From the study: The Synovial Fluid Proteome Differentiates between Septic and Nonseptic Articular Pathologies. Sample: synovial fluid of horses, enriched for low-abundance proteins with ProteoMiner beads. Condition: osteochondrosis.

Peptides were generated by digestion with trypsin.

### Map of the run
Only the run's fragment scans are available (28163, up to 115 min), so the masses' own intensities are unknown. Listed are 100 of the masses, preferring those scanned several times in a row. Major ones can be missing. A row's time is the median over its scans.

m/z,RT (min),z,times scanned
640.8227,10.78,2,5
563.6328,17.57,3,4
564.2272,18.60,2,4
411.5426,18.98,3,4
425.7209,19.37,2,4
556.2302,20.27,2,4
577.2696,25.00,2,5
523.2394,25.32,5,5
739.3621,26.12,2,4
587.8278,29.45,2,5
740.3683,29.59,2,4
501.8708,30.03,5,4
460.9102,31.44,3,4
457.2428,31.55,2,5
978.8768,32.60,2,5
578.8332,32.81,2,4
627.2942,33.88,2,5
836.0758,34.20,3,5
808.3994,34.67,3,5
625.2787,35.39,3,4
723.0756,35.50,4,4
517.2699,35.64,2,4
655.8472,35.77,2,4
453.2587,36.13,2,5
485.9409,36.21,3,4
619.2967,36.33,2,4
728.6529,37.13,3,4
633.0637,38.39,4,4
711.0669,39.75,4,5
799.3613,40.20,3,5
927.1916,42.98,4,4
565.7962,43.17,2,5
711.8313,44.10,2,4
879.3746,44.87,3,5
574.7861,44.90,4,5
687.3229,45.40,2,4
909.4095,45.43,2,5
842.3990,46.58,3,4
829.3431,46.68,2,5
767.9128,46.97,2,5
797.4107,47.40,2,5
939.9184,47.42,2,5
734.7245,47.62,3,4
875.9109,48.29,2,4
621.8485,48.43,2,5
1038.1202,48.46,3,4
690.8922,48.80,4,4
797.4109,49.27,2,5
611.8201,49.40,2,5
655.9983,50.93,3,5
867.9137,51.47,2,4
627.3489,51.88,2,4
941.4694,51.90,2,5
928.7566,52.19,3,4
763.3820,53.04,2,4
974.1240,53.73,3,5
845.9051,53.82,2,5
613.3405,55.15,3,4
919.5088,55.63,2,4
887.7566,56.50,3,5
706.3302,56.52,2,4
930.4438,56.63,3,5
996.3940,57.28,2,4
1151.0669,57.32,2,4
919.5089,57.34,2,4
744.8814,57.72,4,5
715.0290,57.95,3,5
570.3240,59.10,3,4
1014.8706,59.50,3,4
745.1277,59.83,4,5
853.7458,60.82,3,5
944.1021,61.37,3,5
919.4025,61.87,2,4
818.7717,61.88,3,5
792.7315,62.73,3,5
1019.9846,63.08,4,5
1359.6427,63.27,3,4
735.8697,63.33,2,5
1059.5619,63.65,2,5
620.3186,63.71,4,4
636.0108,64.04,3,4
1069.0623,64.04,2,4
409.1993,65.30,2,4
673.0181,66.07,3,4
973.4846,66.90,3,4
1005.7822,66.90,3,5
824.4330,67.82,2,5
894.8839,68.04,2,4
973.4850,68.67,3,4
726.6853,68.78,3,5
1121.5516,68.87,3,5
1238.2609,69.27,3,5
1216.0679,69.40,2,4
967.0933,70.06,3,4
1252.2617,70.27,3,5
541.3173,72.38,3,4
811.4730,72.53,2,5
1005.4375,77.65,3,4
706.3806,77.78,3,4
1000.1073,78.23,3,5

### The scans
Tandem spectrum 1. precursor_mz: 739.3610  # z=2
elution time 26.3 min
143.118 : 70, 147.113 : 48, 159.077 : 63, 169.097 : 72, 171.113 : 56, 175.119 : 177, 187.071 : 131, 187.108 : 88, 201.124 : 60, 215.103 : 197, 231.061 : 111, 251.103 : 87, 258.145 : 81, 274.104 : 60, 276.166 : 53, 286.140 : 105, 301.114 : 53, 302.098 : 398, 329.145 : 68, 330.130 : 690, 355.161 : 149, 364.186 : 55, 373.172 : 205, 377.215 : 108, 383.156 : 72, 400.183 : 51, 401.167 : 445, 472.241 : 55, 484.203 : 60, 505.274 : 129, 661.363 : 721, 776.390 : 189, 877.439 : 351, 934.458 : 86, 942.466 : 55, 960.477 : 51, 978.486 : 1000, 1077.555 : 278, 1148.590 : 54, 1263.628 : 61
Fragment assignments: y1 +R (175.12), y2 +T (276.17), y3 +T (377.22), y4 +Q (505.27), y6 +GV (661.36), y7 +D (776.39), y8 +T (877.44), y9 +T (978.49), y10 +V (1077.56), y11 +A (1148.59), y12 +D (1263.63), b2 +VN(deam) (215.10), b3 +D (330.13), b4 +A (401.17), y9-H2O (960.48), b4-H2O (383.16), a2 (187.11), a4 (373.17), internal AV-CO (143.12), internal DA-CO (159.08), internal AV (171.11), internal DA (187.07), internal VT (201.12), internal N(deam)D (231.06), internal TDG (274.10), internal DAV (286.14), internal N(deam)DA (302.10), internal DGVQ (400.18)
Rank 1: VN(deam)DAVTTDGVQTTR (0.98)
Source protein: Immmunoglobulin lambda light chain variable region (IGL, A0A0A1E470)

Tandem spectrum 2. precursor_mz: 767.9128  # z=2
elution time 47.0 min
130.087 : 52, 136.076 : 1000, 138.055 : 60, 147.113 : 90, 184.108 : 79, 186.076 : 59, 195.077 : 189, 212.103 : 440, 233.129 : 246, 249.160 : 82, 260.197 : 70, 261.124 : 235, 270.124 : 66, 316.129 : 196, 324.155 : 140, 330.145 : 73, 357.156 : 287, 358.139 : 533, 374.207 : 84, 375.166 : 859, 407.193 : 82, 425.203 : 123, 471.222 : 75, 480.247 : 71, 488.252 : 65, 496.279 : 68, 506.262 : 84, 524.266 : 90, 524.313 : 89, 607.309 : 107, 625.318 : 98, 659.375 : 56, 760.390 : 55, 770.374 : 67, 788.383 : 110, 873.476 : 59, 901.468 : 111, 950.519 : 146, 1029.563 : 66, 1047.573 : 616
Fragment assignments: y1 +K (147.11), y2 +L (260.20), y4 +TY (524.31), y8 (950.52), y9 +P (1047.57), b2 +NP (212.10), b3 +Y (375.17), b4 +L (488.25), y1-NH3 (130.09), y9-H2O (1029.56), b2-NH3 (195.08), b3-H2O (357.16), b3-NH3 (358.14), b4-NH3 (471.22), a2 (184.11), internal PY-CO (233.13), internal PY (261.12), internal PPE (324.16), internal PYL (374.21), internal PPET (425.20), internal PPETVT (625.32), imm. Y (136.08)
Rank 1: NPYLPPETVTYLK (0.99)
Source protein: Apolipoprotein D (APOD, A0A9L0SZP4)

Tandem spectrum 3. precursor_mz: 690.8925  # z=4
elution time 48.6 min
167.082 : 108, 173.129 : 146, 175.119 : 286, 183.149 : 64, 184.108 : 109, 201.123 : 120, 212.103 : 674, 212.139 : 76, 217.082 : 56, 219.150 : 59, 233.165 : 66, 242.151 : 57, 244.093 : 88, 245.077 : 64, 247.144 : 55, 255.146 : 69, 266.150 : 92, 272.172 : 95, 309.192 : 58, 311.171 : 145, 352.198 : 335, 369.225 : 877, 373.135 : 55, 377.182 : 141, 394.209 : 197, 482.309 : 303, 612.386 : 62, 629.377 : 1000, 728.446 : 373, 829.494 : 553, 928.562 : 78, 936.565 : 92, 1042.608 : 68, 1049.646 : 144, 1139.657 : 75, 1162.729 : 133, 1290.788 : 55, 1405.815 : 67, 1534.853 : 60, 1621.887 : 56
Fragment assignments: y1 +R (175.12), y2 +P (272.17), y3 +P (369.23), y4 +I (482.31), y5 +F (629.38), y6 +V (728.45), y7 +T (829.49), y8 +V (928.56), y9 +N (1042.61), y10 +P (1139.66), b5 (612.39), b8 +PQV (936.57), b9 +L (1049.65), b10 +I (1162.73), b11 +Q (1290.79), b12 +D (1405.82), b13 +E (1534.85), b14 +S (1621.89), y2-NH3 (255.15), y3-NH3 (352.20), internal VT-CO (173.13), internal PN-CO (184.11), internal VT (201.12), internal PN (212.10), internal ES (217.08), internal VF-CO (219.15), internal IQ (242.15), internal QD (244.09), internal DE (245.08), internal VF (247.14), internal PNV (311.17), internal QDE (373.14)
Rank 1: KVEVRPQVLIQDESPNVTVFIPPR (0.99)
Source protein: Ig mu chain C region (IGHM, A0A3Q2H908)

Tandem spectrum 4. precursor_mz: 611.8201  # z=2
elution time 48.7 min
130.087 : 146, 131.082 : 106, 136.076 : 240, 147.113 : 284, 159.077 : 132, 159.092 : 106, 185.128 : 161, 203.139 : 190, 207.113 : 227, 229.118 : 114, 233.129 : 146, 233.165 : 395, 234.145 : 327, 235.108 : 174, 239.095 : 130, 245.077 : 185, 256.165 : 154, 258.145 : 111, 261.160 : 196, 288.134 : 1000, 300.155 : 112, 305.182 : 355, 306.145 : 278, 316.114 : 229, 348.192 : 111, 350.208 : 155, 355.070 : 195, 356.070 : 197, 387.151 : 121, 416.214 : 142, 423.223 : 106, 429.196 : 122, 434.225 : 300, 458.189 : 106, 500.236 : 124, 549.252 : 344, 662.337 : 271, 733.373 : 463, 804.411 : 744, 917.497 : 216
Fragment assignments: y1 +K (147.11), y2 +S (234.15), y3 +A (305.18), y4 +E (434.23), y5 +D (549.25), y6 +I (662.34), y7 +A (733.37), y8 +A (804.41), y9 +L (917.50), b2 +AS (159.08), b3 +F (306.15), y1-NH3 (130.09), y4-H2O (416.21), b3-H2O (288.13), a2 (131.08), internal LA (185.13), internal SF-CO (207.11), internal ID (229.12), internal FL-CO (233.17), internal SF (235.11), internal DE (245.08), internal LAA (256.17), internal FL (261.16), internal AID (300.16), internal DEA (316.11), internal SFL (348.19), internal AIDE (429.20)
Rank 1: ASFLAAIDEASK (0.99)
Source protein: Apolipoprotein A-I (APOA1, A0A9L0RR06)

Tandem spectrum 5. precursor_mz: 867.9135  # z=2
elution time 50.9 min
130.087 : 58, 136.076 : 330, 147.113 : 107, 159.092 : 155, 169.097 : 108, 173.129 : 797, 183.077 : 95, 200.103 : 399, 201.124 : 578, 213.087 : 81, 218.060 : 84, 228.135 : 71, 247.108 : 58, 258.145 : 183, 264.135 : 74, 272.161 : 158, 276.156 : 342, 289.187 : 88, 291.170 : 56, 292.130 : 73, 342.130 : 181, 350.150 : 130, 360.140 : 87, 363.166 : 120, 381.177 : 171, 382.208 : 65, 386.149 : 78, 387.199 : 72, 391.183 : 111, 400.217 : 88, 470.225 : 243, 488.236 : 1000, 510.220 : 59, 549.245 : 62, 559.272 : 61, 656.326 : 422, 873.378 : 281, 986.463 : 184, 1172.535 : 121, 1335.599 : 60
Fragment assignments: y1 +K (147.11), y2 +E (276.16), y3 +D (391.18), y4 +P (488.24), y5 +A (559.27), y6 +P (656.33), y8 +GC(cam) (873.38), y9 +L (986.46), y10 +W (1172.54), y11 +Y (1335.60), b2 +SI (201.12), b3 +A (272.16), b4 +Q (400.22), y1-NH3 (130.09), y2-H2O (258.15), y4-H2O (470.23), b4-H2O (382.21), a2 (173.13), internal PA (169.10), internal AQ (200.10), internal PD (213.09), internal GC(cam) (218.06), internal QY-CO (264.14), internal QY (292.13), internal PDE (342.13), internal YW (350.15), internal AQY (363.17), internal PAPD (381.18), internal GC(cam)PA (386.15), internal PAPDE (510.22), internal AQYW (549.25), imm. Y (136.08), imm. W (159.09)
Rank 1: SIAQYWLGC(cam)PAPDEK (0.99)
Source protein: Vitronectin (VTN, F6V881)

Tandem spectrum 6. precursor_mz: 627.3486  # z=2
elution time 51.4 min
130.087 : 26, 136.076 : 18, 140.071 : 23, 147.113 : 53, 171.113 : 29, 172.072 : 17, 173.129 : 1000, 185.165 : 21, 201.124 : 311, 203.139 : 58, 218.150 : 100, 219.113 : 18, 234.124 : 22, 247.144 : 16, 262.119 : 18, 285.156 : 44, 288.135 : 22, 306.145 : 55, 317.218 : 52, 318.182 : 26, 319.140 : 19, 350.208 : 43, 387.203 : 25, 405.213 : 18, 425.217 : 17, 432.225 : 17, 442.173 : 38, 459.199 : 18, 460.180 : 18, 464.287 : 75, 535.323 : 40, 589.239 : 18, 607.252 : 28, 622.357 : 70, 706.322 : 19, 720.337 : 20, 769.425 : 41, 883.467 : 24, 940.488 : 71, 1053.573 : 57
Fragment assignments: y1 +K (147.11), y2 +A (218.15), y3 +V (317.22), y4 +F (464.29), y5 +A (535.32), y6 +S (622.36), y7 +F (769.43), y8 +N (883.47), y9 +G (940.49), y10 +L (1053.57), b2 +TV (201.12), y1-NH3 (130.09), a2 (173.13), internal LG (171.11), internal GN (172.07), internal AF (219.11), internal NF-CO (234.12), internal FV (247.14), internal NF (262.12), internal LGN (285.16), internal FSA-H2O (288.14), internal FSA (306.15), internal AFV (318.18), internal GNF (319.14), internal SAFV (405.21), internal LGNF (432.23)
Rank 1: TVLGNFSAFVAK (0.99)
Source protein: Albumin (ALB, P35747)

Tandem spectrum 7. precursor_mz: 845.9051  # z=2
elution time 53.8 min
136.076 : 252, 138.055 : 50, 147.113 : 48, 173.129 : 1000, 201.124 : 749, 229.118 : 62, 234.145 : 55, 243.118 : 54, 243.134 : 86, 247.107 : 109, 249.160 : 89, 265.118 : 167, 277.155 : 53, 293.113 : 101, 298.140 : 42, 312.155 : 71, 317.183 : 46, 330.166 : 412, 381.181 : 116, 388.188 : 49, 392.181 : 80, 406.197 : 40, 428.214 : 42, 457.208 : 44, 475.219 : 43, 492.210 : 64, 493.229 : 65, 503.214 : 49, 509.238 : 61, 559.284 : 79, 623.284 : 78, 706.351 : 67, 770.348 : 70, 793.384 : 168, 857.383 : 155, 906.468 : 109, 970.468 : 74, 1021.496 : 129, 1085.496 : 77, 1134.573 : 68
Fragment assignments: y1 +K (147.11), y2 +S (234.15), y3 +M(ox) (381.18), y4 +Q (509.24), y5 +N (623.28), y6 +F (770.35), y7 +S (857.38), y8 +L (970.47), y9 +D (1085.50), b2 +SL (201.12), b3 +E (330.17), b4 +Y (493.23), y3-CH4SO (317.18), y4-NH3 (492.21), y5-CH4SO (559.28), y6-CH4SO (706.35), y8-CH4SO (906.47), y9-CH4SO (1021.50), y10-CH4SO (1134.57), y13-H2O++ (793.38), b3-H2O (312.16), b4-H2O (475.22), a2 (173.13), internal LD (229.12), internal LE (243.13), internal YL-CO (249.16), internal EY-CO (265.12), internal YL (277.16), internal EY (293.11), internal LEY-H2O (388.19), internal YLD (392.18), internal LEY (406.20), imm. Y (136.08)
Rank 1: SLEYLDLSFNQM(ox)SK (0.99)
Source protein: Lumican (LUM, A0A9L0T021)

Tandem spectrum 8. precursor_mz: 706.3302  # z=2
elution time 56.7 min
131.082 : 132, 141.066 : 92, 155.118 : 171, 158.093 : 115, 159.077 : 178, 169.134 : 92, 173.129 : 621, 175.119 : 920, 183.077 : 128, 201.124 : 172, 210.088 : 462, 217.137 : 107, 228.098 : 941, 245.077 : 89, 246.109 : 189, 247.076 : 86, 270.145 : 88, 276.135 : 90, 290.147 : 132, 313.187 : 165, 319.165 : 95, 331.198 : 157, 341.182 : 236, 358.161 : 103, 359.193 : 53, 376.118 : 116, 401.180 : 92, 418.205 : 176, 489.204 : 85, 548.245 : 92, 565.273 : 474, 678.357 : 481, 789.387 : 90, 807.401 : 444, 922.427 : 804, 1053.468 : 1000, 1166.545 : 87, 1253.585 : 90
Fragment assignments: y1 +R (175.12), y2 +D (290.15), y3 +Q (418.21), y4 +F (565.27), y5 +L (678.36), y6 +E (807.40), y7 +D (922.43), y8 +M (1053.47), y9 +I (1166.55), y10 +S (1253.59), b2 +AS (159.08), b3 +S (246.11), b4 +I (359.19), y1-NH3 (158.09), y3-NH3 (401.18), y4-NH3 (548.25), y6-H2O (789.39), b2-H2O (141.07), b3-H2O (228.10), b4-H2O (341.18), a2 (131.08), a4 (331.20), internal SI-CO (173.13), internal SI (201.12), internal DE (245.08), internal MD (247.08), internal FQ (276.14), internal DEL (358.16), internal MDE (376.12), internal IMDE (489.20)
Rank 1: ASSIMDELFQDR (0.99)
Source protein: Clusterin (CLU, Q29482)

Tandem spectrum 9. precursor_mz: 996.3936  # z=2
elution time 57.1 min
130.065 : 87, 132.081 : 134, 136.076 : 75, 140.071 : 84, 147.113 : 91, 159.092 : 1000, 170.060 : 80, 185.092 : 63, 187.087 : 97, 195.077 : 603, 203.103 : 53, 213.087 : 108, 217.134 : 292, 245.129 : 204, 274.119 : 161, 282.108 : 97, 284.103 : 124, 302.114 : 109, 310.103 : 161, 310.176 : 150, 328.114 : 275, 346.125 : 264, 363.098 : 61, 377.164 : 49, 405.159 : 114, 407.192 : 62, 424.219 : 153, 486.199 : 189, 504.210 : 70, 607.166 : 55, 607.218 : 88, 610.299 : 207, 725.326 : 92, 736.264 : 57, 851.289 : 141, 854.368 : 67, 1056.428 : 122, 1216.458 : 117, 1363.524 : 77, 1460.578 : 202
Fragment assignments: y1 +K (147.11), y2 +Y (310.18), y3 +N (424.22), y4 +W (610.30), y5 +D (725.33), y6 +E (854.37), y8 +SD (1056.43), y9 +C(cam) (1216.46), y10 +F (1363.52), y11 +P (1460.58), b3 +ETD (346.13), y3-NH3 (407.19), b2-H2O (213.09), b3-H2O (328.11), a2 (203.10), internal PF-CO (217.13), internal PF (245.13), internal DW-CO (274.12), internal DW (302.11), internal C(cam)SD (363.10), internal PFC(cam) (405.16), internal PFC(cam)SD (607.22), internal PFC(cam)SDE (736.26), imm. Y (136.08), imm. W (159.09)
Rank 1: ETDWPFC(cam)SDEDWNYK (0.99)
Source protein: Fibrinogen alpha chain (FGA, A0A3Q2HTG2)

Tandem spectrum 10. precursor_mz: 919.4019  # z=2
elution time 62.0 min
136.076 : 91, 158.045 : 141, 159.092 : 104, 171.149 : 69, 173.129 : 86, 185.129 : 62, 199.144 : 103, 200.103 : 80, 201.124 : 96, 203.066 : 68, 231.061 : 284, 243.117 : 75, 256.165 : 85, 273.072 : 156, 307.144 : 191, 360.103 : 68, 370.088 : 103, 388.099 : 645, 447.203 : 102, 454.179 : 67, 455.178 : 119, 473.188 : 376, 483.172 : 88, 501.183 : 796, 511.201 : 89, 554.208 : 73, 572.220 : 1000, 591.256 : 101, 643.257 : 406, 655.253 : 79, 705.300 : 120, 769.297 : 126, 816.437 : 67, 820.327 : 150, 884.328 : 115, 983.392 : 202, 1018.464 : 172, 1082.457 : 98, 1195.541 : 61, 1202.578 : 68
Fragment assignments: y2 +C(cam)K (307.14), y3 +M(ox) (454.18), y4 +G (511.20), y6 +GS (655.25), y7 +N (769.30), y8 +D (884.33), y9 +V (983.39), y10 +V (1082.46), y11 +L (1195.54), b1 +(ac)-D (158.05), b2 +D (273.07), b3 +D (388.10), b4 +I (501.18), b5 +A (572.22), b6 +A (643.26), y4-CH4SO (447.20), y6-CH4SO (591.26), y7-CH4SO (705.30), y8-CH4SO (820.33), y10-CH4SO (1018.46), y12-CH4SO (1202.58), b3-H2O (370.09), b4-H2O (483.17), b5-H2O (554.21), a3 (360.10), a4 (473.19), internal VV-CO (171.15), internal IA (185.13), internal VV (199.14), internal DD-CO (203.07), internal DD (231.06), internal IAA (256.17)
Rank 1: (ac)-DDDIAALVVDNGSGM(ox)C(cam)K (0.99)
Source protein: Actin, cytoplasmic 1 (ACTB, P60708)

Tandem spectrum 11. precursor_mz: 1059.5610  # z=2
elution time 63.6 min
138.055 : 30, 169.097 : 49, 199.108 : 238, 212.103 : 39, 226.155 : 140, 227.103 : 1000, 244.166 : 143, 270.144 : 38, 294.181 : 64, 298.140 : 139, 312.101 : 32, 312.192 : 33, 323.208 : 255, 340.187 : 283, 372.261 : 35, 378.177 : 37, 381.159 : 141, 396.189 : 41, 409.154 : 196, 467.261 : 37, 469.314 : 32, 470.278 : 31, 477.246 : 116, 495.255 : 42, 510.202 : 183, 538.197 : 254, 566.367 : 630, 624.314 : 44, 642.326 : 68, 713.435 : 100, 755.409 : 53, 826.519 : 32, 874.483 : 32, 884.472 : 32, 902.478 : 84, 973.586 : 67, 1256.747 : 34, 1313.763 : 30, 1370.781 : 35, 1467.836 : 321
Fragment assignments: y2 +PK (244.17), y3 +K (372.26), y4 +P (469.31), y5 +P (566.37), y6 +F (713.44), y7 +I (826.52), y8 +F (973.59), y11 +PSV (1256.75), y12 +G (1313.76), y13 +G (1370.78), y14 +P (1467.84), b3 +C(pyrocam)PA (312.10), b4 +P (409.15), b5 +E (538.20), y2-H2O (226.16), a4 (381.16), a5 (510.20), internal PGG (212.10), internal APE (298.14), internal PPK (323.21), internal PEL (340.19), internal PGGPS (396.19), internal FPPK (470.28), internal PGGPSV (495.26)
Rank 1: C(pyrocam)PAPELPGGPSVFIFPPKPK (0.70)
Source protein: Immunoglobulin heavy constant mu (IGHM, H9GZQ9), if the peptide is right

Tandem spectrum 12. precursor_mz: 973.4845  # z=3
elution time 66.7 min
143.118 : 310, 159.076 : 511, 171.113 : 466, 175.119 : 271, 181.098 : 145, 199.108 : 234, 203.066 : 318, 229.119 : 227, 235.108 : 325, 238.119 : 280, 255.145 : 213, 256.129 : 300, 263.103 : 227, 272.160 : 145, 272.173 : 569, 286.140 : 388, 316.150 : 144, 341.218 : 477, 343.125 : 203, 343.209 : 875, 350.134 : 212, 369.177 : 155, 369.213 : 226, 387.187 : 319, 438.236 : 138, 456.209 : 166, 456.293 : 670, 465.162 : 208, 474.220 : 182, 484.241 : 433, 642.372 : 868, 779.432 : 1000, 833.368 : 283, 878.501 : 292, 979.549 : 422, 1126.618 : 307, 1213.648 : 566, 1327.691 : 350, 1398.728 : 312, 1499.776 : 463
Fragment assignments: y1 +R (175.12), y2 +P (272.17), y3 +A (343.21), y4 +I (456.29), y5 +W (642.37), y6 +H (779.43), y7 +V (878.50), y8 +T (979.55), y9 +F (1126.62), y10 +S (1213.65), y11 +N (1327.69), y12 +A (1398.73), y13 +T (1499.78), b2 +TG (159.08), b3 +L (272.16), b4 +D (387.19), b5 +S (474.22), y2-NH3 (255.15), b4-H2O (369.18), b5-H2O (456.21), internal GL-CO (143.12), internal GL (171.11), internal PT-H2O (181.10), internal PT (199.11), internal DS (203.07), internal LD (229.12), internal FS (235.11), internal PTG-H2O (238.12), internal PTG (256.13), internal DF (263.10), internal GLD (286.14), internal LDS (316.15), internal DFS (350.13), internal PTGI (369.21), internal DFSD (465.16), internal PTGID (484.24)
Rank 1: TGLDSPTGIDFSDITANSFTVHWIAPR (0.99)
Source protein: Fibronectin (FN1, Q28377)

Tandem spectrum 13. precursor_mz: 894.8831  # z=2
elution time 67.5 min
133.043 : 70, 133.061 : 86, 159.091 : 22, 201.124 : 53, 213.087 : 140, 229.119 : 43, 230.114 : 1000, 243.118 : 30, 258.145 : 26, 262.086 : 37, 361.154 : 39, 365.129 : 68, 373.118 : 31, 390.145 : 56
Fragment assignments: y1 +N (133.06), y2 +P (230.11), y3 +C(cam) (390.15), b2 +DL (229.12), y2-NH3 (213.09), y3-NH3 (373.12), a2 (201.12), a3 (258.15), internal NM(ox) (262.09), internal NM(ox)V (361.15), internal FGC(cam) (365.13), imm. C(cam) (133.04)
Rank 1: DLGSFSENM(ox)VVFGC(cam)PN (0.90)
Source protein: Complement C3 (C3, A0A9L0RG95)

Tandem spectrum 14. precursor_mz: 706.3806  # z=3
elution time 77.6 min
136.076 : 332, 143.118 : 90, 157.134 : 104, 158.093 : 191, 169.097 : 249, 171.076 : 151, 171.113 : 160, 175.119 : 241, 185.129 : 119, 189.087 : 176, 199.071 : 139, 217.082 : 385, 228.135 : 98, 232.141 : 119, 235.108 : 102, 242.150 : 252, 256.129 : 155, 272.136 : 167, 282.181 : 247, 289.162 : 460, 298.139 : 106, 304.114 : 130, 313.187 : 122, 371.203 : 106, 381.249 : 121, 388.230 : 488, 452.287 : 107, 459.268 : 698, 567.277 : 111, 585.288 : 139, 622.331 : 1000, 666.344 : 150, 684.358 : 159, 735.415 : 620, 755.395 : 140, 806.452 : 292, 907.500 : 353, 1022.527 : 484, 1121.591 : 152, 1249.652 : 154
Fragment assignments: y1 +R (175.12), y2 +G (232.14), y3 +G (289.16), y4 +V (388.23), y5 +A (459.27), y6 +Y (622.33), y7 +L (735.42), y8 +A (806.45), y9 +T (907.50), y10 +D (1022.53), y11 +V (1121.59), y13 +GA (1249.65), b2 +TD (217.08), b3 +S (304.11), b6 +PAL (585.29), b7 +V (684.36), b8 +A (755.40), y1-NH3 (158.09), y3-NH3 (272.14), y4-NH3 (371.20), b2-H2O (199.07), b6-H2O (567.28), b7-H2O (666.34), a2 (189.09), internal VA-CO (143.12), internal AL-CO (157.13), internal PA (169.10), internal VA (171.11), internal AL (185.13), internal GAV (228.14), internal YA (235.11), internal ALG (242.15), internal SPA (256.13), internal PAL (282.18), internal ALGA (313.19), internal PALV (381.25), internal PALVA (452.29), imm. Y (136.08)
Rank 1: TDSPALVALGAVDTALYAVGGR (0.99)
Source protein: C4a anaphylatoxin (LOC100059239, A0A9L0R7H5)

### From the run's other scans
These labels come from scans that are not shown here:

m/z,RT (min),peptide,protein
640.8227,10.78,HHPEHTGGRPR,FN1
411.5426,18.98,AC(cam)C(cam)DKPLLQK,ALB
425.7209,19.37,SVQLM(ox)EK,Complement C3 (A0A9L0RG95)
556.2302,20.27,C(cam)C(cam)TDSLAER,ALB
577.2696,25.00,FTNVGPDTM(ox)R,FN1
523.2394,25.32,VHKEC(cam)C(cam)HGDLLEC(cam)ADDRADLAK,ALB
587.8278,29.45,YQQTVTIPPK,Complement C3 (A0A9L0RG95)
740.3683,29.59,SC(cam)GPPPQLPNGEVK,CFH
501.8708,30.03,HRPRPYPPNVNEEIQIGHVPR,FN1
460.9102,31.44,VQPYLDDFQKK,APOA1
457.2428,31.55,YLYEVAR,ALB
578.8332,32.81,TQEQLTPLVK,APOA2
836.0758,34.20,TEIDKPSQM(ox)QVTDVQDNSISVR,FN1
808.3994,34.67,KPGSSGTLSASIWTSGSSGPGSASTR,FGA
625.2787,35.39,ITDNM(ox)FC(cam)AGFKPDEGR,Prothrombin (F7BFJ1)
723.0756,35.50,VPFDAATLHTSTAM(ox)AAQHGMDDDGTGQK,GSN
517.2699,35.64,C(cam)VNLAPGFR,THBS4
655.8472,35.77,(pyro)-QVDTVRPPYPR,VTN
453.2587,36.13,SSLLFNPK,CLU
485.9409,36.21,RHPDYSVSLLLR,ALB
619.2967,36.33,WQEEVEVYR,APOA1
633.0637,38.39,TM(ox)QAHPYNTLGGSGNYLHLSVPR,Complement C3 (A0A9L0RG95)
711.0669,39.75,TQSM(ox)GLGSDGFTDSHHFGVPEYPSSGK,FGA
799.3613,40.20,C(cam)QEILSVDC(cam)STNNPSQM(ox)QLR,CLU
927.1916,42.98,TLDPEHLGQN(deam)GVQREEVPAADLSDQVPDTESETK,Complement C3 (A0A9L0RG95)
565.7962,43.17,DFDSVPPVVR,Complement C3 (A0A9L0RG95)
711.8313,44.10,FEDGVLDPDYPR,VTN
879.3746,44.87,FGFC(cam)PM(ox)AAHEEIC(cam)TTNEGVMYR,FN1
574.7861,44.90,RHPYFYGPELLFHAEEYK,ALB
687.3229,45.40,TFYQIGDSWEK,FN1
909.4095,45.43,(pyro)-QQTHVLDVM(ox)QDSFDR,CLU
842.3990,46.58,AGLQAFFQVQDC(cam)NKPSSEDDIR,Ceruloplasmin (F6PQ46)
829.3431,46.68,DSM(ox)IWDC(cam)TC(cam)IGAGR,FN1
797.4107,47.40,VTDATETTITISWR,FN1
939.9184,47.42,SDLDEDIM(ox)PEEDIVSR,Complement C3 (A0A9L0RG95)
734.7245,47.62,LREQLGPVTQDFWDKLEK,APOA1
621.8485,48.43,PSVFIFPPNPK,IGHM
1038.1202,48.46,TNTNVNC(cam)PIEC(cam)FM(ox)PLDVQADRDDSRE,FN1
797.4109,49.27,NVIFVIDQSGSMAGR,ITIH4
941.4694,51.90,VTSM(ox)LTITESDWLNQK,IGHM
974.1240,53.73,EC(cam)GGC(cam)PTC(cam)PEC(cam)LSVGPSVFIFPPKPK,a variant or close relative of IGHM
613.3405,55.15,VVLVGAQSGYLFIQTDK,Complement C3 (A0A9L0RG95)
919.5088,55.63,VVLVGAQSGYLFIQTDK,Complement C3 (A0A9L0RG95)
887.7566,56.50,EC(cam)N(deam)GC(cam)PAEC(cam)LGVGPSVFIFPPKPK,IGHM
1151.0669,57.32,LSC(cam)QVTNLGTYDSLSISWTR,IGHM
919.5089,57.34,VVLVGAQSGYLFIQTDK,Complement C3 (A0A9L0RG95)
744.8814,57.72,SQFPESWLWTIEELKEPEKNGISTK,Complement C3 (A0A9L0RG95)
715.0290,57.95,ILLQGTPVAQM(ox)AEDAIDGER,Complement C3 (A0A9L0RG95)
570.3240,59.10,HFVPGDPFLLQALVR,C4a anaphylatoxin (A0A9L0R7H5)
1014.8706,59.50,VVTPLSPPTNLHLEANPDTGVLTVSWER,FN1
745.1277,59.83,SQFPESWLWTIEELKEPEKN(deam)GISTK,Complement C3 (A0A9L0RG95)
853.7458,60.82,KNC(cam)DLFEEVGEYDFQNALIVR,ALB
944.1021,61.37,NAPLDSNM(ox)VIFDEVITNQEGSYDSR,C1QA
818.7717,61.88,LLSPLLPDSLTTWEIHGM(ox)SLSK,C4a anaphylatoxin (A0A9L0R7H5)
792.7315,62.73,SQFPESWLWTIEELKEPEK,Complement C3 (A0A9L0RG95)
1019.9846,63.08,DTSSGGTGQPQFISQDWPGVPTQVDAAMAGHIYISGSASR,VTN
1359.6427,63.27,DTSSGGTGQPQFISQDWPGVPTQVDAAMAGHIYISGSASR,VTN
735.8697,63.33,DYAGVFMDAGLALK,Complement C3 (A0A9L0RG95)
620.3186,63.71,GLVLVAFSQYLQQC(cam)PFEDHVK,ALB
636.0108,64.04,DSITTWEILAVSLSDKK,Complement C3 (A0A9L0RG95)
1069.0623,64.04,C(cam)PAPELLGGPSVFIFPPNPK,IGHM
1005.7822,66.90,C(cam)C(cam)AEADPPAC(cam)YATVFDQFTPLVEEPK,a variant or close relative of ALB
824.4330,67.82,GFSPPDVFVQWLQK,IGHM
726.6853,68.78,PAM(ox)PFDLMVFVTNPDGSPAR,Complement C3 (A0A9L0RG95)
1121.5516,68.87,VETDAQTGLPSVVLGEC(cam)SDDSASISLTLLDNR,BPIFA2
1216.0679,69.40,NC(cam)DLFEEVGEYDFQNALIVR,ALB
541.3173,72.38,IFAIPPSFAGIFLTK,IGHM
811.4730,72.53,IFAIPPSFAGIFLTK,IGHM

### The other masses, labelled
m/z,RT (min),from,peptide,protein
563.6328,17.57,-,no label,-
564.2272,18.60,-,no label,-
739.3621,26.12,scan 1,VN(deam)DAVTTDGVQTTR,IGL
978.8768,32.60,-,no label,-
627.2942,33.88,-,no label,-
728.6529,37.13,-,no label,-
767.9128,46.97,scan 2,NPYLPPETVTYLK,APOD
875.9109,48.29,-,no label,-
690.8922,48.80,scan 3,KVEVRPQVLIQDESPNVTVFIPPR,IGHM
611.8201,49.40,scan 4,ASFLAAIDEASK,APOA1
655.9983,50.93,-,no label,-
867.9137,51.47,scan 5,SIAQYWLGC(cam)PAPDEK,VTN
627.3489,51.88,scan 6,TVLGNFSAFVAK,ALB
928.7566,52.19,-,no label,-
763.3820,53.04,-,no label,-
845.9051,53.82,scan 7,SLEYLDLSFNQM(ox)SK,LUM
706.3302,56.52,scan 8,ASSIMDELFQDR,CLU
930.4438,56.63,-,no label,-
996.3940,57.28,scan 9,ETDWPFC(cam)SDEDWNYK,FGA
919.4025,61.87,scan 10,(ac)-DDDIAALVVDNGSGM(ox)C(cam)K,ACTB
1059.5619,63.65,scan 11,C(pyrocam)PAPELPGGPSVFIFPPKPK (uncertain),"IGHM, if the peptide is right"
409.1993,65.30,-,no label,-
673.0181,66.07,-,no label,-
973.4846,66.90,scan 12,TGLDSPTGIDFSDITANSFTVHWIAPR,FN1
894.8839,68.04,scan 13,DLGSFSENM(ox)VVFGC(cam)PN,Complement C3 (A0A9L0RG95)
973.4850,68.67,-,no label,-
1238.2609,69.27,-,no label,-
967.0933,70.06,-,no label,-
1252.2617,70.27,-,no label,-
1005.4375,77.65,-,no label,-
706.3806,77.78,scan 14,TDSPALVALGAVDTALYAVGGR,C4a anaphylatoxin (A0A9L0R7H5)
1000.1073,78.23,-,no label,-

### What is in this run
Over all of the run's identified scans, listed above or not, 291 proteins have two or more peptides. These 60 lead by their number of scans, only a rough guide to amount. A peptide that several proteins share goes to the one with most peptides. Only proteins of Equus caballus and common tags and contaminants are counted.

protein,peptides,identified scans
"Fibronectin (FN1, Q28377)",168,583
"Albumin (ALB, P35747)",120,503
"Complement C3 (C3, A0A9L0RG95)",170,489
"Apolipoprotein A-I (APOA1, A0A9L0RR06)",65,424
"Clusterin (CLU, Q29482)",42,289
"Complement factor H (CFH, F7E3H8)",86,252
"C4a anaphylatoxin (LOC100059239, A0A9L0R7H5)",101,245
"Fibrinogen alpha chain (FGA, A0A3Q2HTG2)",64,190
"Prothrombin (F2, F7BFJ1)",50,181
"Ceruloplasmin (CP, F6PQ46)",58,147
"Plasminogen (PLG, A0A9L0SQ87)",60,136
"Gelsolin (GSN, Q28372)",48,126
"Inter-alpha-trypsin inhibitor heavy chain 2 (ITIH2, F7DAF6)",48,123
"Complement C5 (C5, A0A9L0RMF3)",77,110
"Vitronectin (VTN, F6V881)",23,110
"Apolipoprotein A-IV (APOA4, A0A5F5PEE6)",44,102
"Apolipoprotein B (APOB, A0A3Q2HRX3)",91,101
"Fibrinogen beta chain (FGB, F6PH38)",39,101
"Ig mu chain C region (IGHM, A0A3Q2H908)",20,100
"Alpha-2-macroglobulin (A2M, F6RI47)",66,95
"Alpha-2-macroglobulin (A2M, F6QAD8)",53,93
"Inter-alpha-trypsin inhibitor heavy chain H1 (ITIH1, A0A9L0S1S1)",37,86
"Complement component 4 binding protein alpha (C4BPA, A0A3Q2HVB6)",39,76
SMB domain-containing protein (F6VTD3),29,75
"BPI fold containing family A member 2 (BPIFA2, F7DU87)",25,74
"Actin, cytoplasmic 1 (ACTB, P60708)",24,74
"Cartilage oligomeric matrix protein (COMP, F6U3D3)",39,73
"Immunoglobulin heavy constant mu (IGHM, H9GZQ9)",29,73
"Fibrinogen gamma chain (FGG, F6W2Y1)",34,71
"Pregnancy zone protein (LOC100061763, F6REX3)",48,64
"Inter-alpha-trypsin inhibitor heavy chain 4 (ITIH4, A0A3Q2H3F6)",44,64
"Histidine-rich glycoprotein (hrg, A0A915VF08)",32,64
"Vitamin D-binding protein (GC, F6T0P6)",31,64
"Thrombospondin-4 (THBS4, F7E0P3)",34,61
"Protein AMBP (AMBP, A0A5F5PEG5)",22,57
"Factor VII-activating protease (HABP2, A0A5F5PJC3)",27,54
"Complement component C8 beta chain (C8B, A0A3Q2LBD1)",33,52
"Lumican (LUM, A0A9L0T021)",18,52
"Immunoglobulin heavy constant mu (IGHM, A0A5F5PLA4)",20,48
"Fibulin-1 (FBLN1, A0A3Q2GXX5)",29,45
"Immunoglobulin heavy constant mu (IGHM, A0A3Q2I9S7)",18,45
"Serotransferrin (TF, P27425)",34,43
"Aggrecan core protein (ACAN, F7C3C6)",30,41
"EGF-containing fibulin-like extracellular matrix protein 1 (EFEMP1, F6PVG3)",22,41
"Serpin family A member 1 (SERPINA1, A0A5F5PRE7)",25,40
"Procollagen C-endopeptidase enhancer (PCOLCE, F6WZ69)",22,40
"Apolipoprotein A-II (APOA2, P83704)",10,38
"Inter-alpha-trypsin inhibitor heavy chain H3 (ITIH3, F7AE68)",23,35
"Complement C1s subcomponent (C1S, A0A9L0SXE9)",25,34
"Carboxylic ester hydrolase (LOC100050685, A0A9L0SFT5)",22,34
"Alpha-2-HS-glycoprotein (AHSG, A0A5F5Q0V8)",12,34
"Collagen alpha-3(VI) chain (COL6A3, A0A5F5PTP6)",29,33
"Immmunoglobulin lambda light chain variable region (IGL, A0A0A1E470)",17,33
"Immmunoglobulin lambda light chain variable region (IGL, A0A0A1E981)",14,33
"Extracellular matrix protein 1 (ECM1, F6QYS3)",21,32
"Thiol proteinase inhibitor (KNG1, A0A5F5PUE2)",23,31
"Complement C1r subcomponent (C1R, F6Z5L1)",22,31
"Vimentin (VIM, A0A3Q2HXD5)",23,30
"Coagulation factor XII (F12, F7DGR1)",20,30
"Paraoxonase (PON1, A0A9L0T0M3)",18,30